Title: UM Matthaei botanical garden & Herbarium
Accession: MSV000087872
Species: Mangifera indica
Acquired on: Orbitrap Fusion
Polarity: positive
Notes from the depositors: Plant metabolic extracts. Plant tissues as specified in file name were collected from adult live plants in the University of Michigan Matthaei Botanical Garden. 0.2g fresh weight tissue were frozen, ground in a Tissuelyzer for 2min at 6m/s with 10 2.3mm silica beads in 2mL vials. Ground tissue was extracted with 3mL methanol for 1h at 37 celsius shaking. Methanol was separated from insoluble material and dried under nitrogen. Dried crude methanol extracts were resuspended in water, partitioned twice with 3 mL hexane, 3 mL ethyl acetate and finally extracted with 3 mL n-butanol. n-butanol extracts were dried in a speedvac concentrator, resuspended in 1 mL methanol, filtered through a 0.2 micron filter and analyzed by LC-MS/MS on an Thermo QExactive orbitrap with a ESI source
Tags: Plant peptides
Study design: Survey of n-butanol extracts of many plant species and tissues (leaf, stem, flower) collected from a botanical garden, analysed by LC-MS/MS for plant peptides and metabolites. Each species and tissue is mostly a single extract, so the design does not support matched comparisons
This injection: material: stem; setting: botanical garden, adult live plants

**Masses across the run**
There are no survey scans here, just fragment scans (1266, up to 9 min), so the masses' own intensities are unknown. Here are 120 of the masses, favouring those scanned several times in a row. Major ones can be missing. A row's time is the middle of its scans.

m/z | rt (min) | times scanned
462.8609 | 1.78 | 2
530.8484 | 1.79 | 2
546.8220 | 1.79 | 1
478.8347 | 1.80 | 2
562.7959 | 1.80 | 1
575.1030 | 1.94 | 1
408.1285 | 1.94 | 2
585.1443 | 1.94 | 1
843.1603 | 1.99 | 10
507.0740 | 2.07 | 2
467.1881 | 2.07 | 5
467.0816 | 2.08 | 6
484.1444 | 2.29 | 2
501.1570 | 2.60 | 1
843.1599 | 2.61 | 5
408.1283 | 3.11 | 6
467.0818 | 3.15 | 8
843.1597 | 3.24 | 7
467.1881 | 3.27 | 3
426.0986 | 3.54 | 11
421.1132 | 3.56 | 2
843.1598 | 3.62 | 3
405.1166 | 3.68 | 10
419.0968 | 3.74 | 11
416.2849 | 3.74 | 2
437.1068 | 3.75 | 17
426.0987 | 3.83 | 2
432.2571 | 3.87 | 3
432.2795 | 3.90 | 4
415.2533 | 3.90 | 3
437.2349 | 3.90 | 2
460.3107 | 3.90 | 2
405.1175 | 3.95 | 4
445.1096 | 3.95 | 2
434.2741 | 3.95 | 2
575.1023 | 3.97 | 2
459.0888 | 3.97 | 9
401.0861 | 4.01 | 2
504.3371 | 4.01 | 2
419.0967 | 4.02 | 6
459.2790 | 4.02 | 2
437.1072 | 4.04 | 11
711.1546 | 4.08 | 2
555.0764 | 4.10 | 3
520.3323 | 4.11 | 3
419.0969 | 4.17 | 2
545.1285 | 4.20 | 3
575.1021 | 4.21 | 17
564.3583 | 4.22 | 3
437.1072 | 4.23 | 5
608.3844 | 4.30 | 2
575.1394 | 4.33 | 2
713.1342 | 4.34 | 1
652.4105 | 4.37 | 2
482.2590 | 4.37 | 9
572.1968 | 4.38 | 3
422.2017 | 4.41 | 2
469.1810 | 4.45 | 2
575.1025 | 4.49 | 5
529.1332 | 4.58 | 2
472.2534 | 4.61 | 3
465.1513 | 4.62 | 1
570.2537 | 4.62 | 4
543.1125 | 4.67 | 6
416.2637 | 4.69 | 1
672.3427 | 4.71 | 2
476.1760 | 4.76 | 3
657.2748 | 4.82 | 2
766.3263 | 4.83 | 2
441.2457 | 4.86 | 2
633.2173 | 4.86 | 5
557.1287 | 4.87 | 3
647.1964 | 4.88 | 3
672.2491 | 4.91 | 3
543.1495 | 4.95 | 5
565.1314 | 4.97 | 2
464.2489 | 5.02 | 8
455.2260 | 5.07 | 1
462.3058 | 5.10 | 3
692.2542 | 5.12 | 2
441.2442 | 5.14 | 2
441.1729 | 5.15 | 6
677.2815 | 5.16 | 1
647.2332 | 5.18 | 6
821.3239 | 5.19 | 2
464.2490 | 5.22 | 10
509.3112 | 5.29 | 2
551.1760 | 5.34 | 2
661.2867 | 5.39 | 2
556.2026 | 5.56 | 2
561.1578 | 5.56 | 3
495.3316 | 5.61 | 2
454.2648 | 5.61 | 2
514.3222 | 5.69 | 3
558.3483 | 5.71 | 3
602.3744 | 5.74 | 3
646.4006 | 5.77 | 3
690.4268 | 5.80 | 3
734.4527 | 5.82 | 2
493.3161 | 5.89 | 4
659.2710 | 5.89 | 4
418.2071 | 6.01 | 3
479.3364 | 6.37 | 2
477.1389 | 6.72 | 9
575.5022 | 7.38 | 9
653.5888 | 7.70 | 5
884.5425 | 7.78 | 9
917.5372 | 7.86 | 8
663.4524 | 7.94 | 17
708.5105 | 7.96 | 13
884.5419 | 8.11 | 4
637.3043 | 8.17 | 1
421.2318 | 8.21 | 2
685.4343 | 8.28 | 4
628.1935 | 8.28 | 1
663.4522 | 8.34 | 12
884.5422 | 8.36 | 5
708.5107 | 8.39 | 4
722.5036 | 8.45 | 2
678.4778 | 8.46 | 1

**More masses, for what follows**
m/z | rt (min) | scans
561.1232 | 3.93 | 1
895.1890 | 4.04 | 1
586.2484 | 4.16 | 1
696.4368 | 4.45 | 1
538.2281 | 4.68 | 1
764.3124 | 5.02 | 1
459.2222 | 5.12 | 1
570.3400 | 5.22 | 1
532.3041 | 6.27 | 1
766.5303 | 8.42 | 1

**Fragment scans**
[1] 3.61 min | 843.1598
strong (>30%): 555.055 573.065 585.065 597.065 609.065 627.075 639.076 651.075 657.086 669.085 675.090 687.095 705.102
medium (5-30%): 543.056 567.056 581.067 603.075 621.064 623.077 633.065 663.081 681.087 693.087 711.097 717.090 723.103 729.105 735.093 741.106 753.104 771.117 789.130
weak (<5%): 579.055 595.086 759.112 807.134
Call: Fragments: 585.065 C30H17O13+, 573.065 C29H17O13+. Tentatively O=c1c2cc(O)c(O)cc2oc2c(-c3c(O)c(C4OC(CO)C(O)C(O)C4O)c(O)c4c(=O)c5cc(O)c(O)cc5oc34)c(O)c(C3OC(CO)C(O)C(O)C3O)c(O)c12 or a related isomer (C38H34O22, [M+H]+). Much of the strong signal is not assigned to this ion.

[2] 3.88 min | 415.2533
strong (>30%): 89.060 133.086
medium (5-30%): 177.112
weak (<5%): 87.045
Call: Peaks explained: 177.112 C8H17O4+, 133.086 C6H13O3+, 89.060 C4H9O2+. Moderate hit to Nonaethylene glycol, OCCOCCOCCOCCOCCOCCOCCOCCOCCO; C18H38O10 as [M+H]+. The formula is firmer than the structure. Compound class: Organic oxygen compounds / Organooxygen compounds.

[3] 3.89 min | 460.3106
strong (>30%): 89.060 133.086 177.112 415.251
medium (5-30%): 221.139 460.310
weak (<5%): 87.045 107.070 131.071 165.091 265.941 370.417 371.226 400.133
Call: Peaks explained: 133.086 C6H13O3+, 89.060 C4H9O2+. [M+NH4]+ of C20H42O10; best candidate, uncertain: PEG-10EO, CCOCCOCCOCCOCCOCCOCCOCCOCCOCCO. (p = 0.54). Likely class: Organooxygen compounds.
Ranked candidates for C20H42O10 [M+NH4]+: PEG-10EO, CCOCCOCCOCCOCCOCCOCCOCCOCCOCCO 0.54; something else 0.46

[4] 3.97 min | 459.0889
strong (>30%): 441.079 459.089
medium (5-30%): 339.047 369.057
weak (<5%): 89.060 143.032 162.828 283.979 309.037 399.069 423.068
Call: Peaks explained: 441.079 C20H18NaO10+, 369.057 C17H14NaO8+. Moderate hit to Irisxanthone, COc1c(O)ccc2c(=O)c3c(O)c(C4OC(CO)C(O)C(O)C4O)c(O)cc3oc12; C20H20O11 as [M+Na]+. The formula is firmer than the structure. Compound class: Organoheterocyclic compounds / Benzopyrans.

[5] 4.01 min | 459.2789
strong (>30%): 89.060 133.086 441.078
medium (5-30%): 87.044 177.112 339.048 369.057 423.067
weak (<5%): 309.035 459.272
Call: Assigned ions: 177.112 C8H17O4+, 133.086 C6H13O3+, 89.060 C4H9O2+. [M+H]+ of C20H42O11, probably decaethylene glycol, OCCOCCOCCOCCOCCOCCOCCOCCOCCOCCO. (p = 0.87). Likely class: Organooxygen compounds.
Ranked candidates for C20H42O11 [M+H]+: decaethylene glycol, OCCOCCOCCOCCOCCOCCOCCOCCOCCOCCO 0.87; something else 0.13

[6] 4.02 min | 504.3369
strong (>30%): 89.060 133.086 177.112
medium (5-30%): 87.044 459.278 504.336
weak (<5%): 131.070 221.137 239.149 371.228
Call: Fragments: 177.112 C8H17O4+, 133.086 C6H13O3+, 89.060 C4H9O2+, 87.044 C4H7O2+. [M+NH4]+ of C22H46O11; best candidate, uncertain: CCOCCOCCOCCOCCOCCOCCOCCOCCOCCOCCO. (p = 0.64). Likely class: Organooxygen compounds.
Ranked candidates for C22H46O11 [M+NH4]+: CCOCCOCCOCCOCCOCCOCCOCCOCCOCCOCCO 0.64; OCCOCCOCCOCCOCCCCOCCOCCOCCOCCOCCO 0.03; something else 0.33

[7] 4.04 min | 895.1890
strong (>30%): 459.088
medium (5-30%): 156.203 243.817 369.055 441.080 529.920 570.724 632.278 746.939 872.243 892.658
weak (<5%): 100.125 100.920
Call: Appears at about the same time as scan 4, and together they fit one molecule, C20H20O11, as [M+Na]+ there and [2M+Na]+ here. [2M+Na]+ of C20H20O11; probably Irisxanthone, COc1c(O)ccc2c(=O)c3c(O)c(C4OC(CO)C(O)C(O)C4O)c(O)cc3oc12 or a near isomer. (p = 0.79) Likely class: Benzopyrans. This ion alone may not settle the call.

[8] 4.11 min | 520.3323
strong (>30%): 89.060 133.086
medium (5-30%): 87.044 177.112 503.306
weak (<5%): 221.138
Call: Fragments: 177.112 C8H17O4+, 133.086 C6H13O3+, 89.060 C4H9O2+. C22H46O12, seen as [M+NH4]+. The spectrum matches undecaethylene glycol, OCCOCCOCCOCCOCCOCCOCCOCCOCCOCCOCCO (MSI level 2). Compound class: Organic oxygen compounds / Organooxygen compounds.

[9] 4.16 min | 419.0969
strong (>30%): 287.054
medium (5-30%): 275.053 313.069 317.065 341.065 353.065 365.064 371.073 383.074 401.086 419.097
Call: Neutral losses: H2O to 401.086, C5H8O4 to 287.054. Peaks explained: 401.086 C20H17O9+, 341.065 C18H13O7+, 287.054 C15H11O6+. Tentatively 7-O-Methylmangiferin, COc1cc2c(=O)c3c(O)c(C4OC(CO)C(O)C(O)C4O)c(O)cc3oc2cc1O or a related isomer (C20H20O11, [M+H-H2O]+). (p = 0.61). Likely class: Benzopyrans.
Ranked candidates for C20H20O11 [M+H-H2O]+: 7-O-Methylmangiferin, COc1cc2c(=O)c3c(O)c(C4OC(CO)C(O)C(O)C4O)c(O)cc3oc2cc1O 0.35; Irisxanthone, COc1c(O)ccc2c(=O)c3c(O)c(C4OC(CO)C(O)C(O)C4O)c(O)cc3oc12 0.12; Homomangiferin, COc1cc2oc3cc(O)c(O)cc3c(=O)c2c(O)c1C1OC(CO)C(O)C(O)C1O 0.04; something else 0.49

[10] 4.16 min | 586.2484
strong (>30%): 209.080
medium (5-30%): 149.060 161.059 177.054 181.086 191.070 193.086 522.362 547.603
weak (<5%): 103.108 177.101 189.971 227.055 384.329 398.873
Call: Fragments: 209.080 C11H13O4+, 181.086 C10H13O3+. Tentatively Citrusin B, COc1cc(C(O)C(CO)Oc2c(OC)cc(C=CCO)cc2OC)ccc1OC1OC(CO)C(O)C(O)C1O or a related isomer (C27H36O13, [M+NH4]+). (p = 0.52).
Ranked candidates for C27H36O13 [M+NH4]+: Citrusin B, COc1cc(C(O)C(CO)Oc2c(OC)cc(C=CCO)cc2OC)ccc1OC1OC(CO)C(O)C(O)C1O 0.30; Guaiacylglycerol beta-sinapyl ether 7-O-glucoside, COc1cc(C(OC2OC(CO)C(O)C(O)C2O)C(CO)Oc2c(OC)cc(C=CCO)cc2OC)ccc1O 0.11; COc1cc(C(O)C(CO)Oc2c(OC)cc(C=CCOC3OC(CO)C(O)C(O)C3O)cc2OC)ccc1O 0.03; something else 0.56

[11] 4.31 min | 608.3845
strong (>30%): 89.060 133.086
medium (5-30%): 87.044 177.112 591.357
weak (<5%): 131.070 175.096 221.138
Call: Tentative: HO-PEG13-OH (C26H54O14, [M+NH4]+), OCCOCCOCCOCCOCCOCCOCCOCCOCCOCCOCCOCCOCCO, or a close isomer.

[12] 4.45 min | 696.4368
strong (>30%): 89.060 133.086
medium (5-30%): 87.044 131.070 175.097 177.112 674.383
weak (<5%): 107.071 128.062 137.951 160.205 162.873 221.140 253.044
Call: Peaks explained: 177.112 C8H17O4+, 133.086 C6H13O3+, 89.060 C4H9O2+, 87.044 C4H7O2+. [M+NH4]+ of C30H62O16, probably HO-PEG15-OH, OCCOCCOCCOCCOCCOCCOCCOCCOCCOCCOCCOCCOCCOCCOCCO. (p = 0.89). Likely class: Organooxygen compounds.
Ranked candidates for C30H62O16 [M+NH4]+: HO-PEG15-OH, OCCOCCOCCOCCOCCOCCOCCOCCOCCOCCOCCOCCOCCOCCOCCO 0.89; something else 0.11

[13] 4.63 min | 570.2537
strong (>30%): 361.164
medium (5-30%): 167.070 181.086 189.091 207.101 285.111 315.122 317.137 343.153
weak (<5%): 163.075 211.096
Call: Assigned ions: 361.164 C20H25O6+, 343.153 C20H23O5+, 317.137 C18H21O5+, 189.091 C12H13O2+, 181.086 C10H13O3+, 167.070 C9H11O3+. Tentatively COc1cc(C2Oc3c(OC)cc(CCCO)cc3C2COC2OC(CO)C(O)C(O)C2O)cc(OC)c1O or a related isomer (C27H36O12, [M+NH4]+). (p = 0.52) Likely class: 2-arylbenzofuran flavonoids.

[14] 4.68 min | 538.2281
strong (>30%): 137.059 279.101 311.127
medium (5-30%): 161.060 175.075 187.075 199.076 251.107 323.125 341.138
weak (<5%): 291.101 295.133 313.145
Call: Fragment formulas: 311.127 C19H19O4+, 279.101 C18H15O3+, 187.075 C12H11O2+, 175.075 C11H11O2+, 161.060 C10H9O2+, 137.059 C8H9O2+. Level 3: C26H32O11 | [M+NH4]+ | Dehydrodiconiferyl alcohol 4-O-beta-D-glucopyranoside or isomer | COc1cc(C2Oc3c(OC)cc(C=CCO)cc3C2CO)ccc1OC1OC(CO)C(O)C(O)C1O. (Phenylpropanoids and polyketides > 2-arylbenzofuran flavonoids)

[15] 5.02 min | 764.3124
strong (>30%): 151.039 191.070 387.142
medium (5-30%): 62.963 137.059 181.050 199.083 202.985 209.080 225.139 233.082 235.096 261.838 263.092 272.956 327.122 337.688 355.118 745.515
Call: Assigned ions: 387.142 C21H23O7+, 191.070 C11H11O3+. Tentatively COc1cc(C2OC(c3cc(OC)c(OC(CO)C(O)c4ccc(OC5OC(CO)C(O)C(O)C5O)c(OC)c4)c(OC)c3)C3COCC23)ccc1O or a related isomer (C37H46O16, [M+NH4]+). (p = 0.52) Likely class: Lignan glycosides.

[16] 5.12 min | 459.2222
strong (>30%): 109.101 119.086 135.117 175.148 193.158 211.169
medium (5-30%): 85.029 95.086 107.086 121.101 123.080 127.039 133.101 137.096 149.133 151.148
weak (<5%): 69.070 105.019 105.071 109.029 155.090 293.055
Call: Neutral losses: C12H20O10 to 135.117. Fragment formulas: 211.169 C13H23O2+, 193.158 C13H21O+, 135.117 C10H15+. Tentatively CC1=CC(=O)CC(C)(C)C1CCC(C)OC1OC(COC(=O)CC(=O)O)C(O)C(O)C1O or a related isomer (C22H34O10, [M+H]+). (p = 0.70) Likely class: Fatty Acyls.

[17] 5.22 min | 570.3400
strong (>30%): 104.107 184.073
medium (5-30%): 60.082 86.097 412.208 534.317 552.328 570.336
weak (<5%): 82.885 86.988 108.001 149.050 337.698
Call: Fragments: 552.328 C26H51NO9P+, 534.317 C26H49NO8P+, 412.208 C17H35NO8P+, 184.073 C5H15NO4P+, 104.107 C5H14NO+, 86.097 C5H12N+. Tentatively the lipid LPC 18:1;O3 (C26H52NO10P, [M+H]+). (p = 0.94)

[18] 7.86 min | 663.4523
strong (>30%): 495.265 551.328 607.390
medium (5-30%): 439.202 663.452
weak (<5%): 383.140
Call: Peaks explained: 551.328 C34H48O4P+, 495.265 C30H40O4P+. [M+H]+, C42H63O4P, CC(C)(C)c1ccc(OP(=O)(Oc2ccc(C(C)(C)C)cc2C(C)(C)C)Oc2ccc(C(C)(C)C)cc2C(C)(C)C)c(C(C)(C)C)c1, Tris(2,4-di-tert-butylphenyl)phosphate [level 2] Isomers are not excluded. Belongs to Organic acids and derivatives / Organic phosphoric acids and derivatives.

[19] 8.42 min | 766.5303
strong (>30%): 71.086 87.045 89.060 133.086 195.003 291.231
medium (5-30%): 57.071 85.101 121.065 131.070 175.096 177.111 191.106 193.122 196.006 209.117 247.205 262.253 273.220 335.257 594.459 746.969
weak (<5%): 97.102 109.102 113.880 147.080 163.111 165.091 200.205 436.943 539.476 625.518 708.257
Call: Assigned product ions: 291.231 C19H31O2+, 247.205 C17H27O+, 133.086 C6H13O3+, 89.060 C4H9O2+, 87.045 C4H7O2+, 71.086 C5H11+. Tentatively CCCCCCCCCc1ccc(OCCOCCOCCOCCOCCOCCOCCOCCOCCOCCOCCOCCO)cc1 or a related isomer (C39H72O13, [M+NH4]+). (p = 0.52).
Ranked candidates for C39H72O13 [M+NH4]+: CCCCCCCCCc1ccc(OCCOCCOCCOCCOCCOCCOCCOCCOCCOCCOCCOCCO)cc1 0.33; CCCCCCC(C)(C)c1ccc(OCCOCCOCCOCCOCCOCCOCCOCCOCCOCCOCCOCCO)cc1 0.04; something else 0.63

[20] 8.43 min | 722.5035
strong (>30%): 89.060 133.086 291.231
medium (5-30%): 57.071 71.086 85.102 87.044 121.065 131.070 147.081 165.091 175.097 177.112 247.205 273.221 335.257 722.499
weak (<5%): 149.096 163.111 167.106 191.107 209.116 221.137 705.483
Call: Assigned product ions: 133.086 C6H13O3+, 89.060 C4H9O2+. Tentatively CCCCCCCCCc1ccc(OCCOCCOCCOCCOCCOCCOCCOCCOCCOCCOCCO)cc1 or a related isomer (C37H68O12, [M+NH4]+). (p = 0.52). Likely class: Phenol ethers.
Ranked candidates for C37H68O12 [M+NH4]+: CCCCCCCCCc1ccc(OCCOCCOCCOCCOCCOCCOCCOCCOCCOCCOCCO)cc1 0.37; CCCCCCC(C)(C)c1ccc(OCCOCCOCCOCCOCCOCCOCCOCCOCCOCCOCCO)cc1 0.11; CCC(C)CCC(CC)c1ccc(OCCOCCOCCOCCOCCOCCOCCOCCOCCOCCOCCO)cc1 0.06; something else 0.46

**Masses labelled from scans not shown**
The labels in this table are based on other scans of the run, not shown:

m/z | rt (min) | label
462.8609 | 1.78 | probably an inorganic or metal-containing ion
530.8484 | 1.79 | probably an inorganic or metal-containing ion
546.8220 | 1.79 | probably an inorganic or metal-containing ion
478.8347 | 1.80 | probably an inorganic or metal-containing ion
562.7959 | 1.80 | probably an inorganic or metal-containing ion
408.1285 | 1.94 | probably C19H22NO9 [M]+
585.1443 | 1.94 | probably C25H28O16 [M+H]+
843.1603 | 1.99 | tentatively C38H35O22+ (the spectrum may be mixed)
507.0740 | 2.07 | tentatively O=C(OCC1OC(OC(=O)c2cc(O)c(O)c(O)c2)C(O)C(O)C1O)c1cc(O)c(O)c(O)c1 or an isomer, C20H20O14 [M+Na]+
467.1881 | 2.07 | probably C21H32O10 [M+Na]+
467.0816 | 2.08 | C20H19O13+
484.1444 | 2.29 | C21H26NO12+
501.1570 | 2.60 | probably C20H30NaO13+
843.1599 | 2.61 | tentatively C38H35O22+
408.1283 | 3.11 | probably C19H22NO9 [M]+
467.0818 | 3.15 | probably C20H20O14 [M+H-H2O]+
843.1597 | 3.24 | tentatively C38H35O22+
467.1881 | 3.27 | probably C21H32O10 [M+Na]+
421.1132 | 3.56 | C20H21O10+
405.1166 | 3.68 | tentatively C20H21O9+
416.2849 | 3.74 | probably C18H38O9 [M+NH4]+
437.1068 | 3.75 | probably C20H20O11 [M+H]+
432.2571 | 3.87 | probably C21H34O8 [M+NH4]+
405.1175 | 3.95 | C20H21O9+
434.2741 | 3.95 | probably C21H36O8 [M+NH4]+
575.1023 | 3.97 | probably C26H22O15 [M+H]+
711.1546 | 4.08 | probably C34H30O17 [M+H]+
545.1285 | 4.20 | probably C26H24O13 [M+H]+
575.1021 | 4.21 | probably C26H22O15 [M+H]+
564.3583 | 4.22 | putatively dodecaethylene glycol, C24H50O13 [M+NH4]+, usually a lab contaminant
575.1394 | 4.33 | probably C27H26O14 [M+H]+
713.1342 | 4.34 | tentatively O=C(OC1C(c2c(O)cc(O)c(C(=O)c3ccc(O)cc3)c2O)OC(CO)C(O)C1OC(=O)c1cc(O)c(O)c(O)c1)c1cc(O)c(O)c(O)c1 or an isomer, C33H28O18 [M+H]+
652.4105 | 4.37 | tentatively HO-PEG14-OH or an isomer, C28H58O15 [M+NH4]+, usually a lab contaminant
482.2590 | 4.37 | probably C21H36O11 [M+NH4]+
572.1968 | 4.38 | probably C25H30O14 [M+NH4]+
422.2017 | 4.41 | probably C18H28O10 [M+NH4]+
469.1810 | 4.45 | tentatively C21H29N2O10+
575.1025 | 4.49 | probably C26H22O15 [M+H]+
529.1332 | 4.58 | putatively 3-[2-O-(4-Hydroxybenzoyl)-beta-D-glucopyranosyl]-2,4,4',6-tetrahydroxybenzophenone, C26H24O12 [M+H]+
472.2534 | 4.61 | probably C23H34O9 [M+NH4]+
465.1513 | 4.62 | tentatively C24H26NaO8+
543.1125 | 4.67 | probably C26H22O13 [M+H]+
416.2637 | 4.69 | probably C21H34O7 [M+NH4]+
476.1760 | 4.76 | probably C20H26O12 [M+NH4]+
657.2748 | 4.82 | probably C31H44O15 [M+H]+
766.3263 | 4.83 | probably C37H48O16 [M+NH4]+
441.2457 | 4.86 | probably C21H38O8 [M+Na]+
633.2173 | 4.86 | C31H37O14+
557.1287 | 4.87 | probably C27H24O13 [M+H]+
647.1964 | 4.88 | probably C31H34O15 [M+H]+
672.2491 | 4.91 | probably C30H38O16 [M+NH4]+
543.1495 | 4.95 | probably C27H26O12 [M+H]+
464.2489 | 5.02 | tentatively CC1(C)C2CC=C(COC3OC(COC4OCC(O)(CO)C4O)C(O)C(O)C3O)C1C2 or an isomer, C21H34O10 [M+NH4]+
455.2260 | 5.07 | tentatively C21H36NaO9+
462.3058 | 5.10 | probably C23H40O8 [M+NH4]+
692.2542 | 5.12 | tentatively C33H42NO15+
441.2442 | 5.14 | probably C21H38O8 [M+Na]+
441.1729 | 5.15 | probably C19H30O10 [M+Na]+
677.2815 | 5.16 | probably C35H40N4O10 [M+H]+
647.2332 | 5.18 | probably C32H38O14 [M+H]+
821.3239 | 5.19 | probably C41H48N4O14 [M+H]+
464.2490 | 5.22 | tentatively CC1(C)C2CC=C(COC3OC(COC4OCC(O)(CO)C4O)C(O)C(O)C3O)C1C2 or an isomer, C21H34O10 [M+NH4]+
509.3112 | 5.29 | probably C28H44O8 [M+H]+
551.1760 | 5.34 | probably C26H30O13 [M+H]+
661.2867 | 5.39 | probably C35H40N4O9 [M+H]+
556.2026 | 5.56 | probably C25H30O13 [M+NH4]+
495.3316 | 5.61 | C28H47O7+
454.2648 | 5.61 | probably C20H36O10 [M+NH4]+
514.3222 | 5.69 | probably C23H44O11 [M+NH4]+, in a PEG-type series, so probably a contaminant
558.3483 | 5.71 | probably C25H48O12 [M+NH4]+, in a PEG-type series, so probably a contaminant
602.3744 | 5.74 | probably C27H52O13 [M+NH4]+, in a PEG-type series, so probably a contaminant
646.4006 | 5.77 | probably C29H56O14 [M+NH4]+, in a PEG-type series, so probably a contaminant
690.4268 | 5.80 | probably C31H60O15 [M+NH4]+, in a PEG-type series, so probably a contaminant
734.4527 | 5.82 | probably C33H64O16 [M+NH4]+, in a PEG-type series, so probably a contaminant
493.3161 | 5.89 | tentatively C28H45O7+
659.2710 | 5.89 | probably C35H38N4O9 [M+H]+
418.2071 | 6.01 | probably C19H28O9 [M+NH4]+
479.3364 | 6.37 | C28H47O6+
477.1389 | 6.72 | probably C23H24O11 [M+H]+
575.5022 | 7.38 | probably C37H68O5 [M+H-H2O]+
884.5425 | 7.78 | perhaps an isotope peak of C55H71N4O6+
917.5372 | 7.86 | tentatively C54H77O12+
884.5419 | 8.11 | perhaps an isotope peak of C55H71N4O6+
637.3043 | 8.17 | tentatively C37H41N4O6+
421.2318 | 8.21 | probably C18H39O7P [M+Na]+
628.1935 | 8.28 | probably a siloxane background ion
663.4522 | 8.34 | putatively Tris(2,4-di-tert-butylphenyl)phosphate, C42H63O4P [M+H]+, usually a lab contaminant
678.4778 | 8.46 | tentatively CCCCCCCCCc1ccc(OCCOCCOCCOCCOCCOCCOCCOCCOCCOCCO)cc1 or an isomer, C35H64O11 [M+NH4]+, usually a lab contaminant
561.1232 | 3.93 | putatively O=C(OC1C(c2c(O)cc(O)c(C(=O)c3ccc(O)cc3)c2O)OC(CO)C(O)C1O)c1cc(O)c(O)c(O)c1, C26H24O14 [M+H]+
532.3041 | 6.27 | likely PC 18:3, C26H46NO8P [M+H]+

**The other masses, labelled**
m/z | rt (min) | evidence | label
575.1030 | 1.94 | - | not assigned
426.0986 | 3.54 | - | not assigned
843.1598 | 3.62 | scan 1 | tentatively O=c1c2cc(O)c(O)cc2oc2c(-c3c(O)c(C4OC(CO)C(O)C(O)C4O)c(O)c4c(=O)c5cc(O)c(O)cc5oc34)c(O)c(C3OC(CO)C(O)C(O)C3O)c(O)c12 or an isomer, C38H34O22 [M+H]+ (the spectrum may be mixed)
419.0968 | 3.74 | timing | probably [M+H-H2O]+ of the molecule that gives 437.1068 (C20H20O11)
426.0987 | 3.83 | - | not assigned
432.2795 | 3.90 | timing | probably [M+NH4]+ of the molecule that gives 415.2533 (tentatively Nonaethylene glycol or an isomer), usually a lab contaminant
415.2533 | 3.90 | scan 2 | tentatively Nonaethylene glycol or an isomer, C18H38O10 [M+H]+, usually a lab contaminant
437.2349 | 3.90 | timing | probably [M+Na]+ of the molecule that gives 415.2533 (tentatively Nonaethylene glycol or an isomer), usually a lab contaminant
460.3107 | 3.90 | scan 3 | tentatively PEG-10EO, C20H42O10 [M+NH4]+, usually a lab contaminant
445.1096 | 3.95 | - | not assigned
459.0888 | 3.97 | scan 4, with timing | probably [M+Na]+ of the molecule that gives 895.1890 (likely Irisxanthone or an isomer)
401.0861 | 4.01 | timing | probably [M+H-2H2O]+ of the molecule that gives 895.1890 (likely Irisxanthone or an isomer)
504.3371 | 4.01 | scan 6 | tentatively CCOCCOCCOCCOCCOCCOCCOCCOCCOCCOCCO, C22H46O11 [M+NH4]+, usually a lab contaminant
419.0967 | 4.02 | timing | probably [M+H-H2O]+ of the molecule that gives 895.1890 (likely Irisxanthone or an isomer)
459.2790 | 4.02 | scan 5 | likely decaethylene glycol, C20H42O11 [M+H]+, usually a lab contaminant
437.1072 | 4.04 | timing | probably [M+H]+ of the molecule that gives 895.1890 (likely Irisxanthone or an isomer)
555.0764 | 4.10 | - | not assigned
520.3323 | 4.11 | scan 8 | putatively undecaethylene glycol, C22H46O12 [M+NH4]+, usually a lab contaminant
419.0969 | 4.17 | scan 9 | tentatively 7-O-Methylmangiferin or an isomer, C20H20O11 [M+H-H2O]+
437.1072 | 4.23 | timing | probably [M+H]+ of the molecule that gives 419.0969 (tentatively 7-O-Methylmangiferin or an isomer)
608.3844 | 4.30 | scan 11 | tentatively HO-PEG13-OH or an isomer, C26H54O14 [M+NH4]+, usually a lab contaminant
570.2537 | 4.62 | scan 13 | tentatively COc1cc(C2Oc3c(OC)cc(CCCO)cc3C2COC2OC(CO)C(O)C(O)C2O)cc(OC)c1O or an isomer, C27H36O12 [M+NH4]+
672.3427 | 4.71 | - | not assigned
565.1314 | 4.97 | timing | probably [M+Na]+ of the molecule that gives 543.1495 (C27H26O12)
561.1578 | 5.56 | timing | probably [M+Na]+ of the molecule that gives 556.2026 (C25H30O13)
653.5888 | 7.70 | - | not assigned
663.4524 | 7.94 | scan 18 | putatively Tris(2,4-di-tert-butylphenyl)phosphate, C42H63O4P [M+H]+, usually a lab contaminant
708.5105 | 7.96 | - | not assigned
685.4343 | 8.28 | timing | probably [M+Na]+ of the molecule that gives 663.4522 (putatively Tris(2,4-di-tert-butylphenyl)phosphate), usually a lab contaminant
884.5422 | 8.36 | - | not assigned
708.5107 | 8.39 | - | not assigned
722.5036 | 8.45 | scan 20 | tentatively CCCCCCCCCc1ccc(OCCOCCOCCOCCOCCOCCOCCOCCOCCOCCOCCO)cc1 or an isomer, C37H68O12 [M+NH4]+, usually a lab contaminant
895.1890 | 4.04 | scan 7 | likely Irisxanthone or an isomer, C20H20O11 [2M+Na]+
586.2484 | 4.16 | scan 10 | tentatively Citrusin B or an isomer, C27H36O13 [M+NH4]+
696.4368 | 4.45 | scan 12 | likely HO-PEG15-OH, C30H62O16 [M+NH4]+, usually a lab contaminant
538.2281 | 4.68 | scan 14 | tentatively Dehydrodiconiferyl alcohol 4-O-beta-D-glucopyranoside or an isomer, C26H32O11 [M+NH4]+
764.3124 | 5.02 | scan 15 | tentatively COc1cc(C2OC(c3cc(OC)c(OC(CO)C(O)c4ccc(OC5OC(CO)C(O)C(O)C5O)c(OC)c4)c(OC)c3)C3COCC23)ccc1O or an isomer, C37H46O16 [M+NH4]+
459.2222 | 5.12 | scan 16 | tentatively CC1=CC(=O)CC(C)(C)C1CCC(C)OC1OC(COC(=O)CC(=O)O)C(O)C(O)C1O or an isomer, C22H34O10 [M+H]+
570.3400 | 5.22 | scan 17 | tentatively LPC 18:1;O3, C26H52NO10P [M+H]+
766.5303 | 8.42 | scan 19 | tentatively CCCCCCCCCc1ccc(OCCOCCOCCOCCOCCOCCOCCOCCOCCOCCOCCOCCO)cc1 or an isomer, C39H72O13 [M+NH4]+, usually a lab contaminant

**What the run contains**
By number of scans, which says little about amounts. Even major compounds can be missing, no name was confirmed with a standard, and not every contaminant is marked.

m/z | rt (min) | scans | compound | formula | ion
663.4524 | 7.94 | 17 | putatively Tris(2,4-di-tert-butylphenyl)phosphate, usually a lab contaminant | C42H63O4P | [M+H]+
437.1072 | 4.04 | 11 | likely Irisxanthone or an isomer | C20H20O11 | probably [M+H]+
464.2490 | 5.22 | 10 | tentatively CC1(C)C2CC=C(COC3OC(COC4OCC(O)(CO)C4O)C(O)C(O)C3O)C1C2 or an isomer | C21H34O10 | [M+NH4]+
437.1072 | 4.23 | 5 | tentatively 7-O-Methylmangiferin or an isomer | C20H20O11 | probably [M+H]+
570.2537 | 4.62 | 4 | tentatively COc1cc(C2Oc3c(OC)cc(CCCO)cc3C2COC2OC(CO)C(O)C(O)C2O)cc(OC)c1O or an isomer | C27H36O12 | [M+NH4]+
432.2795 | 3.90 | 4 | tentatively Nonaethylene glycol or an isomer, usually a lab contaminant | C18H38O10 | probably [M+NH4]+
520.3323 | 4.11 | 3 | putatively undecaethylene glycol, usually a lab contaminant | C22H46O12 | [M+NH4]+
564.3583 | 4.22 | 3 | putatively dodecaethylene glycol, usually a lab contaminant | C24H50O13 | [M+NH4]+
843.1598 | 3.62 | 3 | tentatively O=c1c2cc(O)c(O)cc2oc2c(-c3c(O)c(C4OC(CO)C(O)C(O)C4O)c(O)c4c(=O)c5cc(O)c(O)cc5oc34)c(O)c(C3OC(CO)C(O)C(O)C3O)c(O)c12 or an isomer (the spectrum may be mixed) | C38H34O22 | [M+H]+
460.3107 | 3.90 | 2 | tentatively PEG-10EO, usually a lab contaminant | C20H42O10 | [M+NH4]+
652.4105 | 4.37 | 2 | tentatively HO-PEG14-OH or an isomer, usually a lab contaminant | C28H58O15 | [M+NH4]+
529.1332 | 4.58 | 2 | putatively 3-[2-O-(4-Hydroxybenzoyl)-beta-D-glucopyranosyl]-2,4,4',6-tetrahydroxybenzophenone | C26H24O12 | [M+H]+
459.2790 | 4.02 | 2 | likely decaethylene glycol, usually a lab contaminant | C20H42O11 | [M+H]+
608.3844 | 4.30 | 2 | tentatively HO-PEG13-OH or an isomer, usually a lab contaminant | C26H54O14 | [M+NH4]+
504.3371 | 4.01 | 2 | tentatively CCOCCOCCOCCOCCOCCOCCOCCOCCOCCOCCO, usually a lab contaminant | C22H46O11 | [M+NH4]+
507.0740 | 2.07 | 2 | tentatively O=C(OCC1OC(OC(=O)c2cc(O)c(O)c(O)c2)C(O)C(O)C1O)c1cc(O)c(O)c(O)c1 or an isomer | C20H20O14 | [M+Na]+
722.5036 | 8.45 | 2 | tentatively CCCCCCCCCc1ccc(OCCOCCOCCOCCOCCOCCOCCOCCOCCOCCOCCO)cc1 or an isomer, usually a lab contaminant | C37H68O12 | [M+NH4]+
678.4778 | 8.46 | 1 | tentatively CCCCCCCCCc1ccc(OCCOCCOCCOCCOCCOCCOCCOCCOCCOCCO)cc1 or an isomer, usually a lab contaminant | C35H64O11 | [M+NH4]+
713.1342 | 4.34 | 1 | tentatively O=C(OC1C(c2c(O)cc(O)c(C(=O)c3ccc(O)cc3)c2O)OC(CO)C(O)C1OC(=O)c1cc(O)c(O)c(O)c1)c1cc(O)c(O)c(O)c1 or an isomer | C33H28O18 | [M+H]+
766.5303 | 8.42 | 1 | tentatively CCCCCCCCCc1ccc(OCCOCCOCCOCCOCCOCCOCCOCCOCCOCCOCCOCCO)cc1 or an isomer, usually a lab contaminant | C39H72O13 | [M+NH4]+
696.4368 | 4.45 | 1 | likely HO-PEG15-OH, usually a lab contaminant | C30H62O16 | [M+NH4]+
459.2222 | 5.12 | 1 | tentatively CC1=CC(=O)CC(C)(C)C1CCC(C)OC1OC(COC(=O)CC(=O)O)C(O)C(O)C1O or an isomer | C22H34O10 | [M+H]+
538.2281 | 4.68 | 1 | tentatively Dehydrodiconiferyl alcohol 4-O-beta-D-glucopyranoside or an isomer | C26H32O11 | [M+NH4]+
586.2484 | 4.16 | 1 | tentatively Citrusin B or an isomer | C27H36O13 | [M+NH4]+
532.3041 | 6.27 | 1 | likely PC 18:3 | C26H46NO8P | [M+H]+
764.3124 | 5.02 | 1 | tentatively COc1cc(C2OC(c3cc(OC)c(OC(CO)C(O)c4ccc(OC5OC(CO)C(O)C(O)C5O)c(OC)c4)c(OC)c3)C3COCC23)ccc1O or an isomer | C37H46O16 | [M+NH4]+
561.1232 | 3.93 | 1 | putatively O=C(OC1C(c2c(O)cc(O)c(C(=O)c3ccc(O)cc3)c2O)OC(CO)C(O)C1O)c1cc(O)c(O)c(O)c1 | C26H24O14 | [M+H]+
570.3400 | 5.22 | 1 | tentatively LPC 18:1;O3 | C26H52NO10P | [M+H]+